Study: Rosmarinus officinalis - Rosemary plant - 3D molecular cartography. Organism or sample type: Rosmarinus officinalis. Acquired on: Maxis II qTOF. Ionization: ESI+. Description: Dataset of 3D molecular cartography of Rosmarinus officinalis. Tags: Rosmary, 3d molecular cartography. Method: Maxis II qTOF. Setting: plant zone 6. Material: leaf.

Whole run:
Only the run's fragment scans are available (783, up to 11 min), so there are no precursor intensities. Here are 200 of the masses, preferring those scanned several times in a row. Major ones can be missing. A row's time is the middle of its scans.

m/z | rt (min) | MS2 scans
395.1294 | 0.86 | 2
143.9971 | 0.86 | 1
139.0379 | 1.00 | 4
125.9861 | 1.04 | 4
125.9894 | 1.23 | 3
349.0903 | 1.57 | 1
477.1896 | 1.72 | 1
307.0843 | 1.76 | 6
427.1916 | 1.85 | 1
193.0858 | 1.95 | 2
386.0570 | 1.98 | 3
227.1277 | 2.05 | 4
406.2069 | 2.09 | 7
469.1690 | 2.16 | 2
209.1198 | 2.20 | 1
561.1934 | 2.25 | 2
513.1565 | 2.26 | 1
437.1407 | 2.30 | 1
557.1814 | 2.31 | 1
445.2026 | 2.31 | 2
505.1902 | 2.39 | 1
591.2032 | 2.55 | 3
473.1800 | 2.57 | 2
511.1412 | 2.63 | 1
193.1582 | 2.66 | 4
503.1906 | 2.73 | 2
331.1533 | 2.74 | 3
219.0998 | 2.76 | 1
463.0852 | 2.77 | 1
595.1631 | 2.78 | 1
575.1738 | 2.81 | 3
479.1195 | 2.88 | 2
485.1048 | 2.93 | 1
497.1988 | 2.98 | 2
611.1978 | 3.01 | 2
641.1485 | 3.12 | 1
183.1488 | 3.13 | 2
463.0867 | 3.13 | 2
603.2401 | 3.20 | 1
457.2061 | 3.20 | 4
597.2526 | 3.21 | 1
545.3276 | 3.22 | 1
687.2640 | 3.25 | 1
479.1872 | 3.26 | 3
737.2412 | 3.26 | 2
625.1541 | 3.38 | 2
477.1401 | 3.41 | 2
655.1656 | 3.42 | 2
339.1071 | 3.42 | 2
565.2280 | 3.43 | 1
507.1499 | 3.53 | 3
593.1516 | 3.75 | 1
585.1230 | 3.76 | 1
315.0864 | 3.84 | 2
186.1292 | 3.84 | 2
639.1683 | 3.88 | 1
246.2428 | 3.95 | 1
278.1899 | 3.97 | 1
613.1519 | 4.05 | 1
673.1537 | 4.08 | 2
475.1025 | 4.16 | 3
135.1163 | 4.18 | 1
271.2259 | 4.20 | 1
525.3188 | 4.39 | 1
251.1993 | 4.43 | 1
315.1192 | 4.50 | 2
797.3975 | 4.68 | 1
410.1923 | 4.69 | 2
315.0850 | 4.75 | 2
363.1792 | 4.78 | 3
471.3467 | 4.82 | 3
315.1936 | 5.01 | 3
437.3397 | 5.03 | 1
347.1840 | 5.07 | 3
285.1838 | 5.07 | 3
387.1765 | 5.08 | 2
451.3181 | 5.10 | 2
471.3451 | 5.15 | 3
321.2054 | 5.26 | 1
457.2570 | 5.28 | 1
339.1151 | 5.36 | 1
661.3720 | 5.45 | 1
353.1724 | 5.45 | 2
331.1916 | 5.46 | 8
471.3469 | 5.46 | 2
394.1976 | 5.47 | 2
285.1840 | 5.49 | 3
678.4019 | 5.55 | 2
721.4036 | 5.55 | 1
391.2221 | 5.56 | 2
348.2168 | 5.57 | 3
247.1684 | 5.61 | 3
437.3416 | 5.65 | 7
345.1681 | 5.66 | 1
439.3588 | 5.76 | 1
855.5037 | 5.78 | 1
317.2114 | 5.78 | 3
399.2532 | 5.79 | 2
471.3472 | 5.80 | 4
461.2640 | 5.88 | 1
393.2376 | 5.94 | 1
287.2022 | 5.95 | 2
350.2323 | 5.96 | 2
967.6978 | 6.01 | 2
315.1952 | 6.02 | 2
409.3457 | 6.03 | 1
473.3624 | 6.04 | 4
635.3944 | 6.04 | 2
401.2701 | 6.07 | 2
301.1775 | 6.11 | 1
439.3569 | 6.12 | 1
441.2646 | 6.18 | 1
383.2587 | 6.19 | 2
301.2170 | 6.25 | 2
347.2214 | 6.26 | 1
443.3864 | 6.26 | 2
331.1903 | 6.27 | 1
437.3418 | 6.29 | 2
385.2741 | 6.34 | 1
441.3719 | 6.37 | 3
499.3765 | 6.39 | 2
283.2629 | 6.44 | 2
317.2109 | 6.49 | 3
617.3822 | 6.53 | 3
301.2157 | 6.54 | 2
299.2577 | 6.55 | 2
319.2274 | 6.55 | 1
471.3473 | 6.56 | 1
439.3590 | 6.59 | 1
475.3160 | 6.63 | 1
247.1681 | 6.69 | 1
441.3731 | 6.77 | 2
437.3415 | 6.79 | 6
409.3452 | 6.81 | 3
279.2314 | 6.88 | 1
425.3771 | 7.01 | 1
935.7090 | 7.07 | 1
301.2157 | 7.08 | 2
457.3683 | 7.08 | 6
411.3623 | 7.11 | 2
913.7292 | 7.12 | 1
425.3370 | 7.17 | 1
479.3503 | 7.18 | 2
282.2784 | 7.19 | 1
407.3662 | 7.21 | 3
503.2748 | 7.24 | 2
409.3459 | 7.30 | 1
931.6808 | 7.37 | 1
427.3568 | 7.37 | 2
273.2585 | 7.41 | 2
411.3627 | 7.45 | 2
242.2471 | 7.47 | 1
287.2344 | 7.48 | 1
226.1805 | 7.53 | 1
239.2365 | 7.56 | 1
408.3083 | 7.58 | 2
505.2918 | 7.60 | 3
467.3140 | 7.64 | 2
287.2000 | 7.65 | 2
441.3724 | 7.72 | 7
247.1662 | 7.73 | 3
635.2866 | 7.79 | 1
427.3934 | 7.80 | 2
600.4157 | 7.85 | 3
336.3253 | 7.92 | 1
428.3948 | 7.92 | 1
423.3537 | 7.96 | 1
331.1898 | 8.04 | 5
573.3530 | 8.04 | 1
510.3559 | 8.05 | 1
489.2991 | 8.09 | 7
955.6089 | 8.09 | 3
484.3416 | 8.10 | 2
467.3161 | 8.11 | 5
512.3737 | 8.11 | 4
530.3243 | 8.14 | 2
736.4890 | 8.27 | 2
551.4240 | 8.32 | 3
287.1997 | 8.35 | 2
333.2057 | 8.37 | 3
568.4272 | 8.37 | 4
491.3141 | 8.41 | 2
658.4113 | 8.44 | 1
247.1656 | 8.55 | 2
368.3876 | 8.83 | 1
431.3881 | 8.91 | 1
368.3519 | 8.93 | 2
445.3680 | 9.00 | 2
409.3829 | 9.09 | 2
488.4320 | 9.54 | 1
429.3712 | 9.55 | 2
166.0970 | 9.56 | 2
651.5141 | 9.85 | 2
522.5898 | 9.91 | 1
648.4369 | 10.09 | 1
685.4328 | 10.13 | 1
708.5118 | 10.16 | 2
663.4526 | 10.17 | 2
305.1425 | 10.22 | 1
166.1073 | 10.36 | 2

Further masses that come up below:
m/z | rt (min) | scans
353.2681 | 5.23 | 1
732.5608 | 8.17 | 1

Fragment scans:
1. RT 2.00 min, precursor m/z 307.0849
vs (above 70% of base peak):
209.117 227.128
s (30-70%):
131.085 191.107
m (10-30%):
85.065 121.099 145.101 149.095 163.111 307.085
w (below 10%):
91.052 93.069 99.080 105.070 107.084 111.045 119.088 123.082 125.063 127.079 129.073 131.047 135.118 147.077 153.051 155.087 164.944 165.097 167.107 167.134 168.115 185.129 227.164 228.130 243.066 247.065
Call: C12H19O7S+; most likely C12H18O7S as [M+H]+. No structure assigned. Confidence 0.93.
Structure candidates for C12H18O7S [M+H]+, most likely first: Sulfo jasmonate, O=C(O)CC1CCC(=O)C1CC=CCCOS(=O)(=O)O: 0.24 | CC(C=CCC1C(=O)CCC1CC(=O)O)OS(=O)(=O)O: 0.04 | none of these: 0.72
Annotated peaks: 307.085 C12H19O7S+ (precursor) | 247.065 C10H15O5S+ | 227.128 C12H19O4+ | 209.117 C12H17O3+ | 167.107 C10H15O2+ | 163.111 C11H15O+ | 145.101 C11H13+ | 131.085 C10H11+ | 129.073 C7H13S+ | 105.070 C8H9+ | 85.065 C5H9O+

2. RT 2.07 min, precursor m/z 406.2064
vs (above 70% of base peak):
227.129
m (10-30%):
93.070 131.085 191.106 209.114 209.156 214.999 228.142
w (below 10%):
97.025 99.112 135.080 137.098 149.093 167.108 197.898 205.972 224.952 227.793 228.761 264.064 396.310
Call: C18H32NO9+; most likely C18H28O9 as [M+NH4]+. No structure assigned. Confidence 0.99.
Structure candidates for C18H28O9 [M+NH4]+, most likely first: 12:4+3O fatty acyl hexoside, O=C(O)CC1CCC(=O)C1CC=CCCOC1OC(CO)C(O)C(O)C1O: 0.20 | none of these: 0.80
Annotated peaks: 227.129 C12H19O4+ | 191.106 C12H15O2+ | 135.080 C9H11O+ | 131.085 C10H11+ | 93.070 C7H9+

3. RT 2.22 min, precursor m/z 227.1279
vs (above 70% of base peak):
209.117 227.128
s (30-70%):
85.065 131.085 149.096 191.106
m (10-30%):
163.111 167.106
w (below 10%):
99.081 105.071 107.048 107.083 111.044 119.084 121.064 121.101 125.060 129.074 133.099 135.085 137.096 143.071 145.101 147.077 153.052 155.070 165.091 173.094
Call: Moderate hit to 12-hydroxyjasmonic acid, O=C(O)CC1CCC(=O)C1CC=CCCO; C12H18O4 as [M+H]+. The formula is firmer than the structure.
Annotated peaks: 227.128 C12H19O4+ (precursor) | 209.117 C12H17O3+ | 191.106 C12H15O2+ | 167.106 C10H15O2+ | 165.091 C10H13O2+ | 163.111 C11H15O+ | 149.096 C10H13O+ | 145.101 C11H13+ | 137.096 C9H13O+ | 131.085 C10H11+ | 125.060 C7H9O2+ | 111.044 C6H7O2+ | 85.065 C5H9O+

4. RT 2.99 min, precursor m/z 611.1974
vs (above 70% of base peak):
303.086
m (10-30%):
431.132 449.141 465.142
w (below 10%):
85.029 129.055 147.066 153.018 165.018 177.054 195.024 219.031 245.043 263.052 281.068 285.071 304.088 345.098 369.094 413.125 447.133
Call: Neohesperidin, COc1ccc(C2CC(=O)c3c(O)cc(OC4OC(CO)C(O)C(O)C4OC4OC(C)C(O)C(O)C4O)cc3O2)cc1O or a close isomer (C28H34O15, [M+H]+). Confidence 0.94. Class: Flavonoids.
Annotated peaks: 465.142 C22H25O11+ | 449.141 C22H25O10+ | 431.132 C22H23O9+ | 413.125 C22H21O8+ | 369.094 C20H17O7+ | 345.098 C18H17O7+ | 303.086 C16H15O6+ | 177.054 C10H9O3+ | 153.018 C7H5O4+ | 129.055 C6H9O3+ | 85.029 C4H5O2+

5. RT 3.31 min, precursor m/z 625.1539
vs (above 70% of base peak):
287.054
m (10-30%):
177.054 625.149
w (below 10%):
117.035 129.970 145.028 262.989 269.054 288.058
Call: [M+H]+ of C31H28O14; a weak lead is COc1cc(C=CC(=O)OCC2OC(Oc3cc(O)c4c(=O)cc(-c5ccc(O)c(O)c5)oc4c3)C(O)C(O)C2O)ccc1O or something close to it. Confidence 0.52. Class: Flavonoids.
Structure candidates for C31H28O14 [M+H]+, most likely first: COc1cc(C=CC(=O)OCC2OC(Oc3cc(O)c4c(=O)cc(-c5ccc(O)c(O)c5)oc4c3)C(O)C(O)C2O)ccc1O: 0.11 | none of these: 0.89
Annotated peaks: 625.149 C31H29O14+ (precursor) | 287.054 C15H11O6+ | 177.054 C10H9O3+ | 145.028 C9H5O2+

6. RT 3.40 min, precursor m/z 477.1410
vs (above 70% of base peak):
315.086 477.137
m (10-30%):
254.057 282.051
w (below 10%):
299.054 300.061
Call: linaroside, COc1ccc(-c2cc(=O)c3c(O)c(OC)c(OC4OC(CO)C(O)C(O)C4O)cc3o2)cc1 or a close isomer (C23H24O11, [M+H]+). Confidence 0.99. Class: Flavonoids.
Annotated peaks: 477.137 C23H25O11+ (precursor) | 315.086 C17H15O6+ | 282.051 C16H10O5+• | 254.057 C15H10O4+•

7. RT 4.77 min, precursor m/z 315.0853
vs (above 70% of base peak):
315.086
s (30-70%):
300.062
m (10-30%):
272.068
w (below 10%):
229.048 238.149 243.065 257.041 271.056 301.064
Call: Tentatively Pilloin, COc1cc(O)c2c(=O)cc(-c3ccc(OC)c(O)c3)oc2c1 (C17H14O6, [M+H]+). Confidence 0.70.
Structure candidates for C17H14O6 [M+H]+, most likely first: Pilloin, COc1cc(O)c2c(=O)cc(-c3ccc(OC)c(O)c3)oc2c1: 0.70 | Velutin, COc1cc(O)c2c(=O)cc(-c3ccc(O)c(OC)c3)oc2c1: 0.08 | none of these: 0.22
Annotated peaks: 315.086 C17H15O6+ (precursor) | 300.062 C16H12O6+• | 272.068 C15H12O5+• | 243.065 C14H11O4+

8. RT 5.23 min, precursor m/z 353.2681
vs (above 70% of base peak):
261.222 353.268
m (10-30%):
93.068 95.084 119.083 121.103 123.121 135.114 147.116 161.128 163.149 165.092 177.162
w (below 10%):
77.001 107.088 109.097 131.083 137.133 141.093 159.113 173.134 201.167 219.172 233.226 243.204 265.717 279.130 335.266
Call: A weak lead: MG 18:3, C21H36O4, [M+H]+. Confidence 0.58.
Annotated peaks: 353.268 C21H37O4+ (precursor) | 261.222 C18H29O+ | 233.226 C17H29+ | 165.092 C10H13O2+ | 163.149 C12H19+ | 147.116 C11H15+ | 137.133 C10H17+

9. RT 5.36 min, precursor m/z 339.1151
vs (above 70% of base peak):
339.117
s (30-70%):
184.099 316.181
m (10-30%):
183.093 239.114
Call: Tentatively N-(4-anilinophenyl)-4-methylbenzenesulfonamide, Cc1ccc(S(=O)(=O)Nc2ccc(Nc3ccccc3)cc2)cc1 (C19H18N2O2S, [M+H]+).

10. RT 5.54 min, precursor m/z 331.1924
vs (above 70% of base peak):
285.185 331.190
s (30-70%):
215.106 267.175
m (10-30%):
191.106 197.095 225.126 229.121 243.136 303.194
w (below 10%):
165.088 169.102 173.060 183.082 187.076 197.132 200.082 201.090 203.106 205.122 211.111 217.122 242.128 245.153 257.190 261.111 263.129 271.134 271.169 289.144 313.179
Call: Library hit: carnosol; C20H26O4; [M+H]+; CC(C)c1cc2c(c(O)c1O)C13CCCC(C)(C)C1CC2OC3=O.
Annotated peaks: 331.190 C20H27O4+ (precursor) | 313.179 C20H25O3+ | 303.194 C19H27O3+ | 289.144 C17H21O4+ | 285.185 C19H25O2+ | 271.169 C18H23O2+ | 271.134 C17H19O3+ | 267.175 C19H23O+ | 263.129 C15H19O4+ | 261.111 C15H17O4+ | 257.190 C18H25O+ | 245.153 C16H21O2+ | 243.136 C16H19O2+ | 229.121 C15H17O2+ | 225.126 C16H17O+ | 217.122 C14H17O2+ | 215.106 C14H15O2+ | 211.111 C15H15O+ | 205.122 C13H17O2+ | 203.106 C13H15O2+ | 201.090 C13H13O2+ | 197.132 C15H17+ | 197.095 C14H13O+ | 191.106 C12H15O2+ | 187.076 C12H11O2+ | 173.060 C11H9O2+ | 169.102 C13H13+

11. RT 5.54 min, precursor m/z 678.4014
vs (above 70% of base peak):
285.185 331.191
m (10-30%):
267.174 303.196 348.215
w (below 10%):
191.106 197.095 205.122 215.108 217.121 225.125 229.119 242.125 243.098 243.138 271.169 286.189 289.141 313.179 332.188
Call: [2M+NH4]+ of C20H26O4; a weak lead is Carnosol, CC(C)c1cc2c(c(O)c1O)C13CCCC(C)(C)C1CC2OC3=O or something close to it. Confidence 0.55. Class: Prenol lipids. This ion alone may not settle the call.
Annotated peaks: 348.215 C20H30NO4+ | 331.191 C20H27O4+ | 303.196 C19H27O3+ | 289.141 C17H21O4+ | 285.185 C19H25O2+ | 267.174 C19H23O+ | 243.138 C16H19O2+ | 197.095 C14H13O+

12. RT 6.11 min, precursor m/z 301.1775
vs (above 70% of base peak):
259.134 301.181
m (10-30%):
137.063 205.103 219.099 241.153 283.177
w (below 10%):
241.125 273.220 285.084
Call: Tentatively Sageone, CC(C)c1cc2c(c(O)c1O)C1=C(CC2)C(C)(C)CCC1=O (C19H24O3, [M+H]+). This scan alone may not settle the call. Confidence 0.52.
Structure candidates for C19H24O3 [M+H]+, most likely first: Sageone, CC(C)c1cc2c(c(O)c1O)C1=C(CC2)C(C)(C)CCC1=O: 0.52 | CCCC12c3c4ccc(OC)c3OC1C(=O)CCC2C(C)C4: 0.03 | none of these: 0.45
Annotated peaks: 301.181 C19H25O3+ (precursor) | 259.134 C16H19O3+

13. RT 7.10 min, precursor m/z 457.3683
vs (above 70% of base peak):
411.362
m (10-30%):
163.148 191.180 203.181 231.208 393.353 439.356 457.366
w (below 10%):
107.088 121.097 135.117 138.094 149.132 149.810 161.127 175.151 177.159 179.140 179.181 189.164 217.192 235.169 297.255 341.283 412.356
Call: C30H49O3+; most likely C30H48O3 as [M+H]+. No structure assigned. Confidence 0.96. Class: Prenol lipids.
Structure candidates for C30H48O3 [M+H]+, most likely first: Oleanolic acid, CC1(C)CCC2(C(=O)O)CCC3(C)C(=CCC4C5(C)CCC(O)C(C)(C)C5CCC43C)C2C1: 0.26 | Ursolic acid, CC1CCC2(C(=O)O)CCC3(C)C(=CCC4C5(C)CCC(O)C(C)(C)C5CCC43C)C2C1C: 0.12 | Betulinic Acid, C=C(C)C1CCC2(C(=O)O)CCC3(C)C(CCC4C5(C)CCC(O)C(C)(C)C5CCC43C)C12: 0.10 | 28-oxoallobetulin, CC1(C)CCC23CCC4(C)C(CCC5C6(C)CCC(O)C(C)(C)C6CCC54C)C2C1OC3=O: 0.07 | CC1C(=O)CCC2C1(C)CCC1C2(C)CCC2(C)C3CC(C)(C)CCC3(C(=O)O)CCC12C: 0.05 | none of these: 0.40
Annotated peaks: 457.366 C30H49O3+ (precursor) | 439.356 C30H47O2+ | 411.362 C29H47O+ | 393.353 C29H45+ | 341.283 C24H37O+ | 191.180 C14H23+ | 189.164 C14H21+ | 163.148 C12H19+ | 149.132 C11H17+ | 135.117 C10H15+

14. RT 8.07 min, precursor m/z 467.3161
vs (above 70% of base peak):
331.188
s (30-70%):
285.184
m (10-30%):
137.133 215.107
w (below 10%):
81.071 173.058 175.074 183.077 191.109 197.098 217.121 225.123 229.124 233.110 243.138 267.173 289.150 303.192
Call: C30H43O4+; most likely C30H42O4 as [M+H]+. No structure assigned. Confidence 0.84.
Annotated peaks: 331.188 C20H27O4+ | 285.184 C19H25O2+ | 267.173 C19H23O+ | 243.138 C16H19O2+ | 215.107 C14H15O2+ | 137.133 C10H17+

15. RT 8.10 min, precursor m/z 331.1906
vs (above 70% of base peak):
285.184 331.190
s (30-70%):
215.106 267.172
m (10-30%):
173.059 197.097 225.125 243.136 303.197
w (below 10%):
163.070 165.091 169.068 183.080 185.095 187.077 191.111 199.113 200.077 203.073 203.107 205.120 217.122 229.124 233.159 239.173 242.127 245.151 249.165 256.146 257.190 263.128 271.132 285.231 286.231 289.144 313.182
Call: Putatively carnosol (C20H26O4, [M+H]+): CC(C)c1cc2c(c(O)c1O)C13CCCC(C)(C)C1CC2OC3=O. Belongs to Lipids and lipid-like molecules > Prenol lipids.
Annotated peaks: 331.190 C20H27O4+ (precursor) | 303.197 C19H27O3+ | 289.144 C17H21O4+ | 285.184 C19H25O2+ | 271.132 C17H19O3+ | 263.128 C15H19O4+ | 257.190 C18H25O+ | 217.122 C14H17O2+ | 215.106 C14H15O2+ | 203.107 C13H15O2+ | 197.097 C14H13O+ | 183.080 C13H11O+ | 173.059 C11H9O2+ | 165.091 C10H13O2+

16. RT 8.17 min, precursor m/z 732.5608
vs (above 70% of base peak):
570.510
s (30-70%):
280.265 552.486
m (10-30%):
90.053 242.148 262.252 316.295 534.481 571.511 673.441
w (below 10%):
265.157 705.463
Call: A weak lead: HexCer 34:1;O4, C40H77NO10, [M+H]+. Confidence 0.51.
Annotated peaks: 571.511 C38H67O3+ | 570.510 C34H68NO5+ | 552.486 C38H64O2+• | 534.481 C38H62O+• | 265.157 C19H21O+ | 262.252 C18H32N+

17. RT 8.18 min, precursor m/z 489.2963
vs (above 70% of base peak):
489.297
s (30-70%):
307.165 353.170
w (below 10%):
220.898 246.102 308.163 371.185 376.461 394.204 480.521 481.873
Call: Comes out with scan 14, and the two masses fit one molecule, C30H42O4, as [M+H]+ there and [M+Na]+ here. So this ion is probably C30H42NaO4+.
Annotated peaks: 489.297 C30H42NaO4+ (precursor) | 353.170 C20H26NaO4+ | 307.165 C19H24NaO2+

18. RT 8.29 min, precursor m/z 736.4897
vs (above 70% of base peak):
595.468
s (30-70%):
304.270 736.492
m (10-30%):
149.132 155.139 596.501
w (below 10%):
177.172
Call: PE 36:6, C41H70NO8P, [M+H]+; phosphatidylethanolamine by its class-specific fragments.
Annotated peaks: 736.492 C41H71NO8P+ (precursor) | 596.501 C39H66NO3+ | 149.132 C11H17+

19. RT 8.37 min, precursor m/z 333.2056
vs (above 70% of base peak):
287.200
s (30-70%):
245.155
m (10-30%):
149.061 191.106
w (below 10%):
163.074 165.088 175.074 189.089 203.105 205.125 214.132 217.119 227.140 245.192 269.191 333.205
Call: Neutral formula C20H28O4 ([M+H]+); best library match Carnosic acid, SMILES CC(C)c1cc2c(c(O)c1O)C1(C(=O)O)CCCC(C)(C)C1CC2.
Annotated peaks: 333.205 C20H29O4+ (precursor) | 287.200 C19H27O2+ | 269.191 C19H25O+ | 191.106 C12H15O2+ | 175.074 C11H11O2+

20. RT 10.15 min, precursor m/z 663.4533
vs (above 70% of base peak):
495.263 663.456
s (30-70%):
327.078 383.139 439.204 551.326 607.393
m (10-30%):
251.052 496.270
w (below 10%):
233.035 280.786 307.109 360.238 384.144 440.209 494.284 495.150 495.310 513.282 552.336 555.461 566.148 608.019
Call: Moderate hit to Tris(2,4-di-tert-butylphenyl)phosphate, CC(C)(C)c1ccc(OP(=O)(Oc2ccc(C(C)(C)C)cc2C(C)(C)C)Oc2ccc(C(C)(C)C)cc2C(C)(C)C)c(C(C)(C)C)c1; C42H63O4P as [M+H]+. The formula is firmer than the structure.
Annotated peaks: 663.456 C42H64O4P+ (precursor) | 607.393 C38H56O4P+ | 551.326 C34H48O4P+ | 496.270 C30H41O4P+• | 495.263 C30H40O4P+ | 439.204 C26H32O4P+ | 383.139 C22H24O4P+

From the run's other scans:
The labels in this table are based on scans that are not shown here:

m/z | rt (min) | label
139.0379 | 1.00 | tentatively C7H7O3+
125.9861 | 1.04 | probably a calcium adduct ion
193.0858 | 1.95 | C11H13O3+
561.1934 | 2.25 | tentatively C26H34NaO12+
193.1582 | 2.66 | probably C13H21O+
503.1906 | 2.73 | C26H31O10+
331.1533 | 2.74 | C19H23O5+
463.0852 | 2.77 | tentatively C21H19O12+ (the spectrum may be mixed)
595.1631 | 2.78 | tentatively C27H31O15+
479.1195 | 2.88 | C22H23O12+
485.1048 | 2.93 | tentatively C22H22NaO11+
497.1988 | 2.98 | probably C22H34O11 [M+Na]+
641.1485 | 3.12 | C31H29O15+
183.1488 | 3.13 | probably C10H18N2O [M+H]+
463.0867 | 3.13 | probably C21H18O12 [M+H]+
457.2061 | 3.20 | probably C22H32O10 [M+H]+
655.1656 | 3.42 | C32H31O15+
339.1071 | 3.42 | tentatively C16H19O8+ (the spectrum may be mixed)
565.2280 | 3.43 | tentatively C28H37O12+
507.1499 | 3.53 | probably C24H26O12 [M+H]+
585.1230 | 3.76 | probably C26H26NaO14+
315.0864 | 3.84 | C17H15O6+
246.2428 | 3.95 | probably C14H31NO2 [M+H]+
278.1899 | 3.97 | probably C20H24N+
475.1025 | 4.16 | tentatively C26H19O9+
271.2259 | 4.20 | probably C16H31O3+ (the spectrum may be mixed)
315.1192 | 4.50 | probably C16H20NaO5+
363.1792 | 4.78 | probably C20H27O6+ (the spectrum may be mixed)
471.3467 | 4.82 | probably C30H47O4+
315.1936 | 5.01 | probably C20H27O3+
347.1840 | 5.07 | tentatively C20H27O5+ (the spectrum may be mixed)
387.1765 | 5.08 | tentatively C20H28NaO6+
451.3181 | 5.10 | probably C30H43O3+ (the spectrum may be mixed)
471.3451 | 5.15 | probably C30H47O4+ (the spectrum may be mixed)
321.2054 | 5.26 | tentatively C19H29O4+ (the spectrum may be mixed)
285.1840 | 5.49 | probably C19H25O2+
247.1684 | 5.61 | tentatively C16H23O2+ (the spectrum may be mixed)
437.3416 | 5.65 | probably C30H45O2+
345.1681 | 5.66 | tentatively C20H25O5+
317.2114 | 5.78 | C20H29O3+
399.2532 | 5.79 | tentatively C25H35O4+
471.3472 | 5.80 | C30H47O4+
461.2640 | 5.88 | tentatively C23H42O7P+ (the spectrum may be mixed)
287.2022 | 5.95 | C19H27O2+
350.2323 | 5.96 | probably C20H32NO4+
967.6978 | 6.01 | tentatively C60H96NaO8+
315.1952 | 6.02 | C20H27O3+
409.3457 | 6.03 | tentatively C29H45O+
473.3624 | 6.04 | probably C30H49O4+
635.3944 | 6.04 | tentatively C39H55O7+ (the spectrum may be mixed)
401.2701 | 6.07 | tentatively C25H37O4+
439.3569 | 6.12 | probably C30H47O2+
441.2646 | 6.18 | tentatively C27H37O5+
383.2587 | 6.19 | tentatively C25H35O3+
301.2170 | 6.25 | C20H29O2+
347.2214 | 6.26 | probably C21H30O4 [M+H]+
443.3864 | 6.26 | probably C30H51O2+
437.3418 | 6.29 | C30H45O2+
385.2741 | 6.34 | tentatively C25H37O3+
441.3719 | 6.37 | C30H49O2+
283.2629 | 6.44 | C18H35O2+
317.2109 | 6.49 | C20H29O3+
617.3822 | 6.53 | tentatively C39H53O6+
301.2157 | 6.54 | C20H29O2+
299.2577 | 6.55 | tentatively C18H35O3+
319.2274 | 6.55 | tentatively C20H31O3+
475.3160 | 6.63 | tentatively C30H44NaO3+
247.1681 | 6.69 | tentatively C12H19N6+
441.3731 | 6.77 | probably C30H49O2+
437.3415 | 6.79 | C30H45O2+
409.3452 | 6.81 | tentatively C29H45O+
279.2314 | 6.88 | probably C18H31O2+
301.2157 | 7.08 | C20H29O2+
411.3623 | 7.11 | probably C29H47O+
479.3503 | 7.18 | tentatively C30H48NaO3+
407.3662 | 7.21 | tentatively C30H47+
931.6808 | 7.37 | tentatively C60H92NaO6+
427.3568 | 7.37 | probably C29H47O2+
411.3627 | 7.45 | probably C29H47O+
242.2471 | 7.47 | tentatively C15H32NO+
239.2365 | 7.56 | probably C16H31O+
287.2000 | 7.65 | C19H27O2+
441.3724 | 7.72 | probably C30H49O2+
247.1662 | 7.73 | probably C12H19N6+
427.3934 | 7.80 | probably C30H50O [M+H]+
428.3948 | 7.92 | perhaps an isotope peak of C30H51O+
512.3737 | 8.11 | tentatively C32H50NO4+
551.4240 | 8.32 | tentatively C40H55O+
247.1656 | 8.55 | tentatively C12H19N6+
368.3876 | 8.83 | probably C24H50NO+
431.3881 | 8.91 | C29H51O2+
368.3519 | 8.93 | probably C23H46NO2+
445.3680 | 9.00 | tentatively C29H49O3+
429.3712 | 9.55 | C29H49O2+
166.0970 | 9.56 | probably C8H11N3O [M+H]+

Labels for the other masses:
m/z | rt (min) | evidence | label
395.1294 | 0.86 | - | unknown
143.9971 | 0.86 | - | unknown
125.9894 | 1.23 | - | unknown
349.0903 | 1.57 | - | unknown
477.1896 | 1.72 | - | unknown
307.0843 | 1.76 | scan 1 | probably C12H18O7S [M+H]+
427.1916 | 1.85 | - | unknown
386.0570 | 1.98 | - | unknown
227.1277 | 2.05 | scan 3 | tentatively 12-hydroxyjasmonic acid or an isomer, C12H18O4 [M+H]+
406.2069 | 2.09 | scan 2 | probably C18H28O9 [M+NH4]+
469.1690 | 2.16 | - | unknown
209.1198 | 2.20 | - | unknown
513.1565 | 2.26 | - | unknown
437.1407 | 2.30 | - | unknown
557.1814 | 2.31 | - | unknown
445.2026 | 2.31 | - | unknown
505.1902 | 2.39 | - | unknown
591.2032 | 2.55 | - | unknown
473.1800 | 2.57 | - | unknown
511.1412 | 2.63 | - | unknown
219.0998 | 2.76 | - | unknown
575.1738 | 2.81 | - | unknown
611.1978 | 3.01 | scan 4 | Neohesperidin or an isomer, C28H34O15 [M+H]+
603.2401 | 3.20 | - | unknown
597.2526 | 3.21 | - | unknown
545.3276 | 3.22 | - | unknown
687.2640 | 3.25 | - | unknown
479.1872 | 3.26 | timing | probably [M+Na]+ of the molecule that gives 457.2061 (C22H32O10)
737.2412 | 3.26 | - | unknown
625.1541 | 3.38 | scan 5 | tentatively COc1cc(C=CC(=O)OCC2OC(Oc3cc(O)c4c(=O)cc(-c5ccc(O)c(O)c5)oc4c3)C(O)C(O)C2O)ccc1O or an isomer, C31H28O14 [M+H]+
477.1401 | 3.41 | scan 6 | linaroside or an isomer, C23H24O11 [M+H]+
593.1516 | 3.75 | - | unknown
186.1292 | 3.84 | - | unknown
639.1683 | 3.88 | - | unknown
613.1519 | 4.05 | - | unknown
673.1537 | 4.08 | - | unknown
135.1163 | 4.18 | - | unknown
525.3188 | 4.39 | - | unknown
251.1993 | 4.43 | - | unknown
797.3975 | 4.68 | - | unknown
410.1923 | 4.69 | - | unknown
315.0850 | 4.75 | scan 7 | tentatively Pilloin, C17H14O6 [M+H]+
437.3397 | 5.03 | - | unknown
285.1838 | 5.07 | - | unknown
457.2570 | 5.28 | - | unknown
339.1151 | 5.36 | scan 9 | tentatively N-(4-anilinophenyl)-4-methylbenzenesulfonamide, C19H18N2O2S [M+H]+
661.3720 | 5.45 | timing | probably [2M+H]+ of the molecule that gives 331.1916 (putatively carnosol)
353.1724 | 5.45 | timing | probably [M+Na]+ of the molecule that gives 331.1916 (putatively carnosol)
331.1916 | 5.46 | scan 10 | putatively carnosol, C20H26O4 [M+H]+
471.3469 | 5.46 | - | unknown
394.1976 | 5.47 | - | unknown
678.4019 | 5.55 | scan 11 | tentatively Carnosol or an isomer, C20H26O4 [2M+NH4]+
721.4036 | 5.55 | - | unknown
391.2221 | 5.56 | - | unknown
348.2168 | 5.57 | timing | probably [M+NH4]+ of the molecule that gives 678.4019 (tentatively Carnosol or an isomer)
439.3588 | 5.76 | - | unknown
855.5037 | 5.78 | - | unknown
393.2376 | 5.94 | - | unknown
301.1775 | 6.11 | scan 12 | tentatively Sageone, C19H24O3 [M+H]+
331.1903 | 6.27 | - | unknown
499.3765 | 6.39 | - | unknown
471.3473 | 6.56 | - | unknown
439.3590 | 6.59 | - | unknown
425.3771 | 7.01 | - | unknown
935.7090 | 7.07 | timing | probably [2M+Na]+ of the molecule that gives 457.3683 (C30H48O3)
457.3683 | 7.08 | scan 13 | probably C30H48O3 [M+H]+
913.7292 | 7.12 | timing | probably [2M+H]+ of the molecule that gives 457.3683 (C30H48O3)
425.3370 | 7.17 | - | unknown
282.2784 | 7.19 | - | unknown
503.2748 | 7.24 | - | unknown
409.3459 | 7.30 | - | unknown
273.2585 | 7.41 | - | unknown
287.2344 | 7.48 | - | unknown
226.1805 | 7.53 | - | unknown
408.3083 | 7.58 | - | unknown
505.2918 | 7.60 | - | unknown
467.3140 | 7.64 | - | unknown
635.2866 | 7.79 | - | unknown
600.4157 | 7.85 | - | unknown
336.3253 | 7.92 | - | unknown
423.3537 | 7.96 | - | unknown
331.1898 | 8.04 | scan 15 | putatively carnosol, C20H26O4 [M+H]+
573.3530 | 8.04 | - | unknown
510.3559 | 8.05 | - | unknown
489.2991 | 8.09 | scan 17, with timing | probably [M+Na]+ of the molecule that gives 467.3161 (C30H42O4)
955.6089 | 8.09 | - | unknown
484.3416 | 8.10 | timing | probably [M+NH4]+ of the molecule that gives 467.3161 (C30H42O4)
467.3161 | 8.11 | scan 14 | probably C30H42O4 [M+H]+
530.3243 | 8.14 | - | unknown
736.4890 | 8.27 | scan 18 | PE 36:6, C41H70NO8P [M+H]+
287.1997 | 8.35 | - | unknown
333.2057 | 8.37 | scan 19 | putatively Carnosic acid, C20H28O4 [M+H]+
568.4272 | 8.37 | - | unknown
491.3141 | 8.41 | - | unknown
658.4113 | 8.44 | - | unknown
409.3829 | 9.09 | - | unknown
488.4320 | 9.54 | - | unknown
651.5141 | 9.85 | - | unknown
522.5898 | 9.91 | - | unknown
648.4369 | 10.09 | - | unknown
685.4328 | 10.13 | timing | probably [M+Na]+ of the molecule that gives 663.4526 (tentatively Tris(2,4-di-tert-butylphenyl)phosphate or an isomer), usually a lab contaminant
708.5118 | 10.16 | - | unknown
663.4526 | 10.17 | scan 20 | tentatively Tris(2,4-di-tert-butylphenyl)phosphate or an isomer, C42H63O4P [M+H]+, usually a lab contaminant
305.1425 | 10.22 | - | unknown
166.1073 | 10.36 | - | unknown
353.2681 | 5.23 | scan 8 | tentatively MG 18:3, C21H36O4 [M+H]+
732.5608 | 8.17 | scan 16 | tentatively HexCer 34:1;O4, C40H77NO10 [M+H]+

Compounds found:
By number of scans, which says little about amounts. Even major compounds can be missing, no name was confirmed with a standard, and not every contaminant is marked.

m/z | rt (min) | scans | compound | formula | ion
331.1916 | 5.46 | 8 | putatively carnosol | C20H26O4 | [M+H]+
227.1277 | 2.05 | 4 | tentatively 12-hydroxyjasmonic acid or an isomer | C12H18O4 | [M+H]+
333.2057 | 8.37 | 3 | putatively Carnosic acid | C20H28O4 | [M+H]+
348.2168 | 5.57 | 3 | tentatively Carnosol or an isomer | C20H26O4 | probably [M+NH4]+
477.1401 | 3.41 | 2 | linaroside or an isomer | C23H24O11 | [M+H]+
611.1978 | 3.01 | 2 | Neohesperidin or an isomer | C28H34O15 | [M+H]+
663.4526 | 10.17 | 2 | tentatively Tris(2,4-di-tert-butylphenyl)phosphate or an isomer, usually a lab contaminant | C42H63O4P | [M+H]+
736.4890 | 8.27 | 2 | PE 36:6 | C41H70NO8P | [M+H]+
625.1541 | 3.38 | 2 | tentatively COc1cc(C=CC(=O)OCC2OC(Oc3cc(O)c4c(=O)cc(-c5ccc(O)c(O)c5)oc4c3)C(O)C(O)C2O)ccc1O or an isomer | C31H28O14 | [M+H]+
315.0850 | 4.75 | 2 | tentatively Pilloin | C17H14O6 | [M+H]+
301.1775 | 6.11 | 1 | tentatively Sageone | C19H24O3 | [M+H]+
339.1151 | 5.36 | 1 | tentatively N-(4-anilinophenyl)-4-methylbenzenesulfonamide | C19H18N2O2S | [M+H]+
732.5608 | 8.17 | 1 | tentatively HexCer 34:1;O4 | C40H77NO10 | [M+H]+
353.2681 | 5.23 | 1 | tentatively MG 18:3 | C21H36O4 | [M+H]+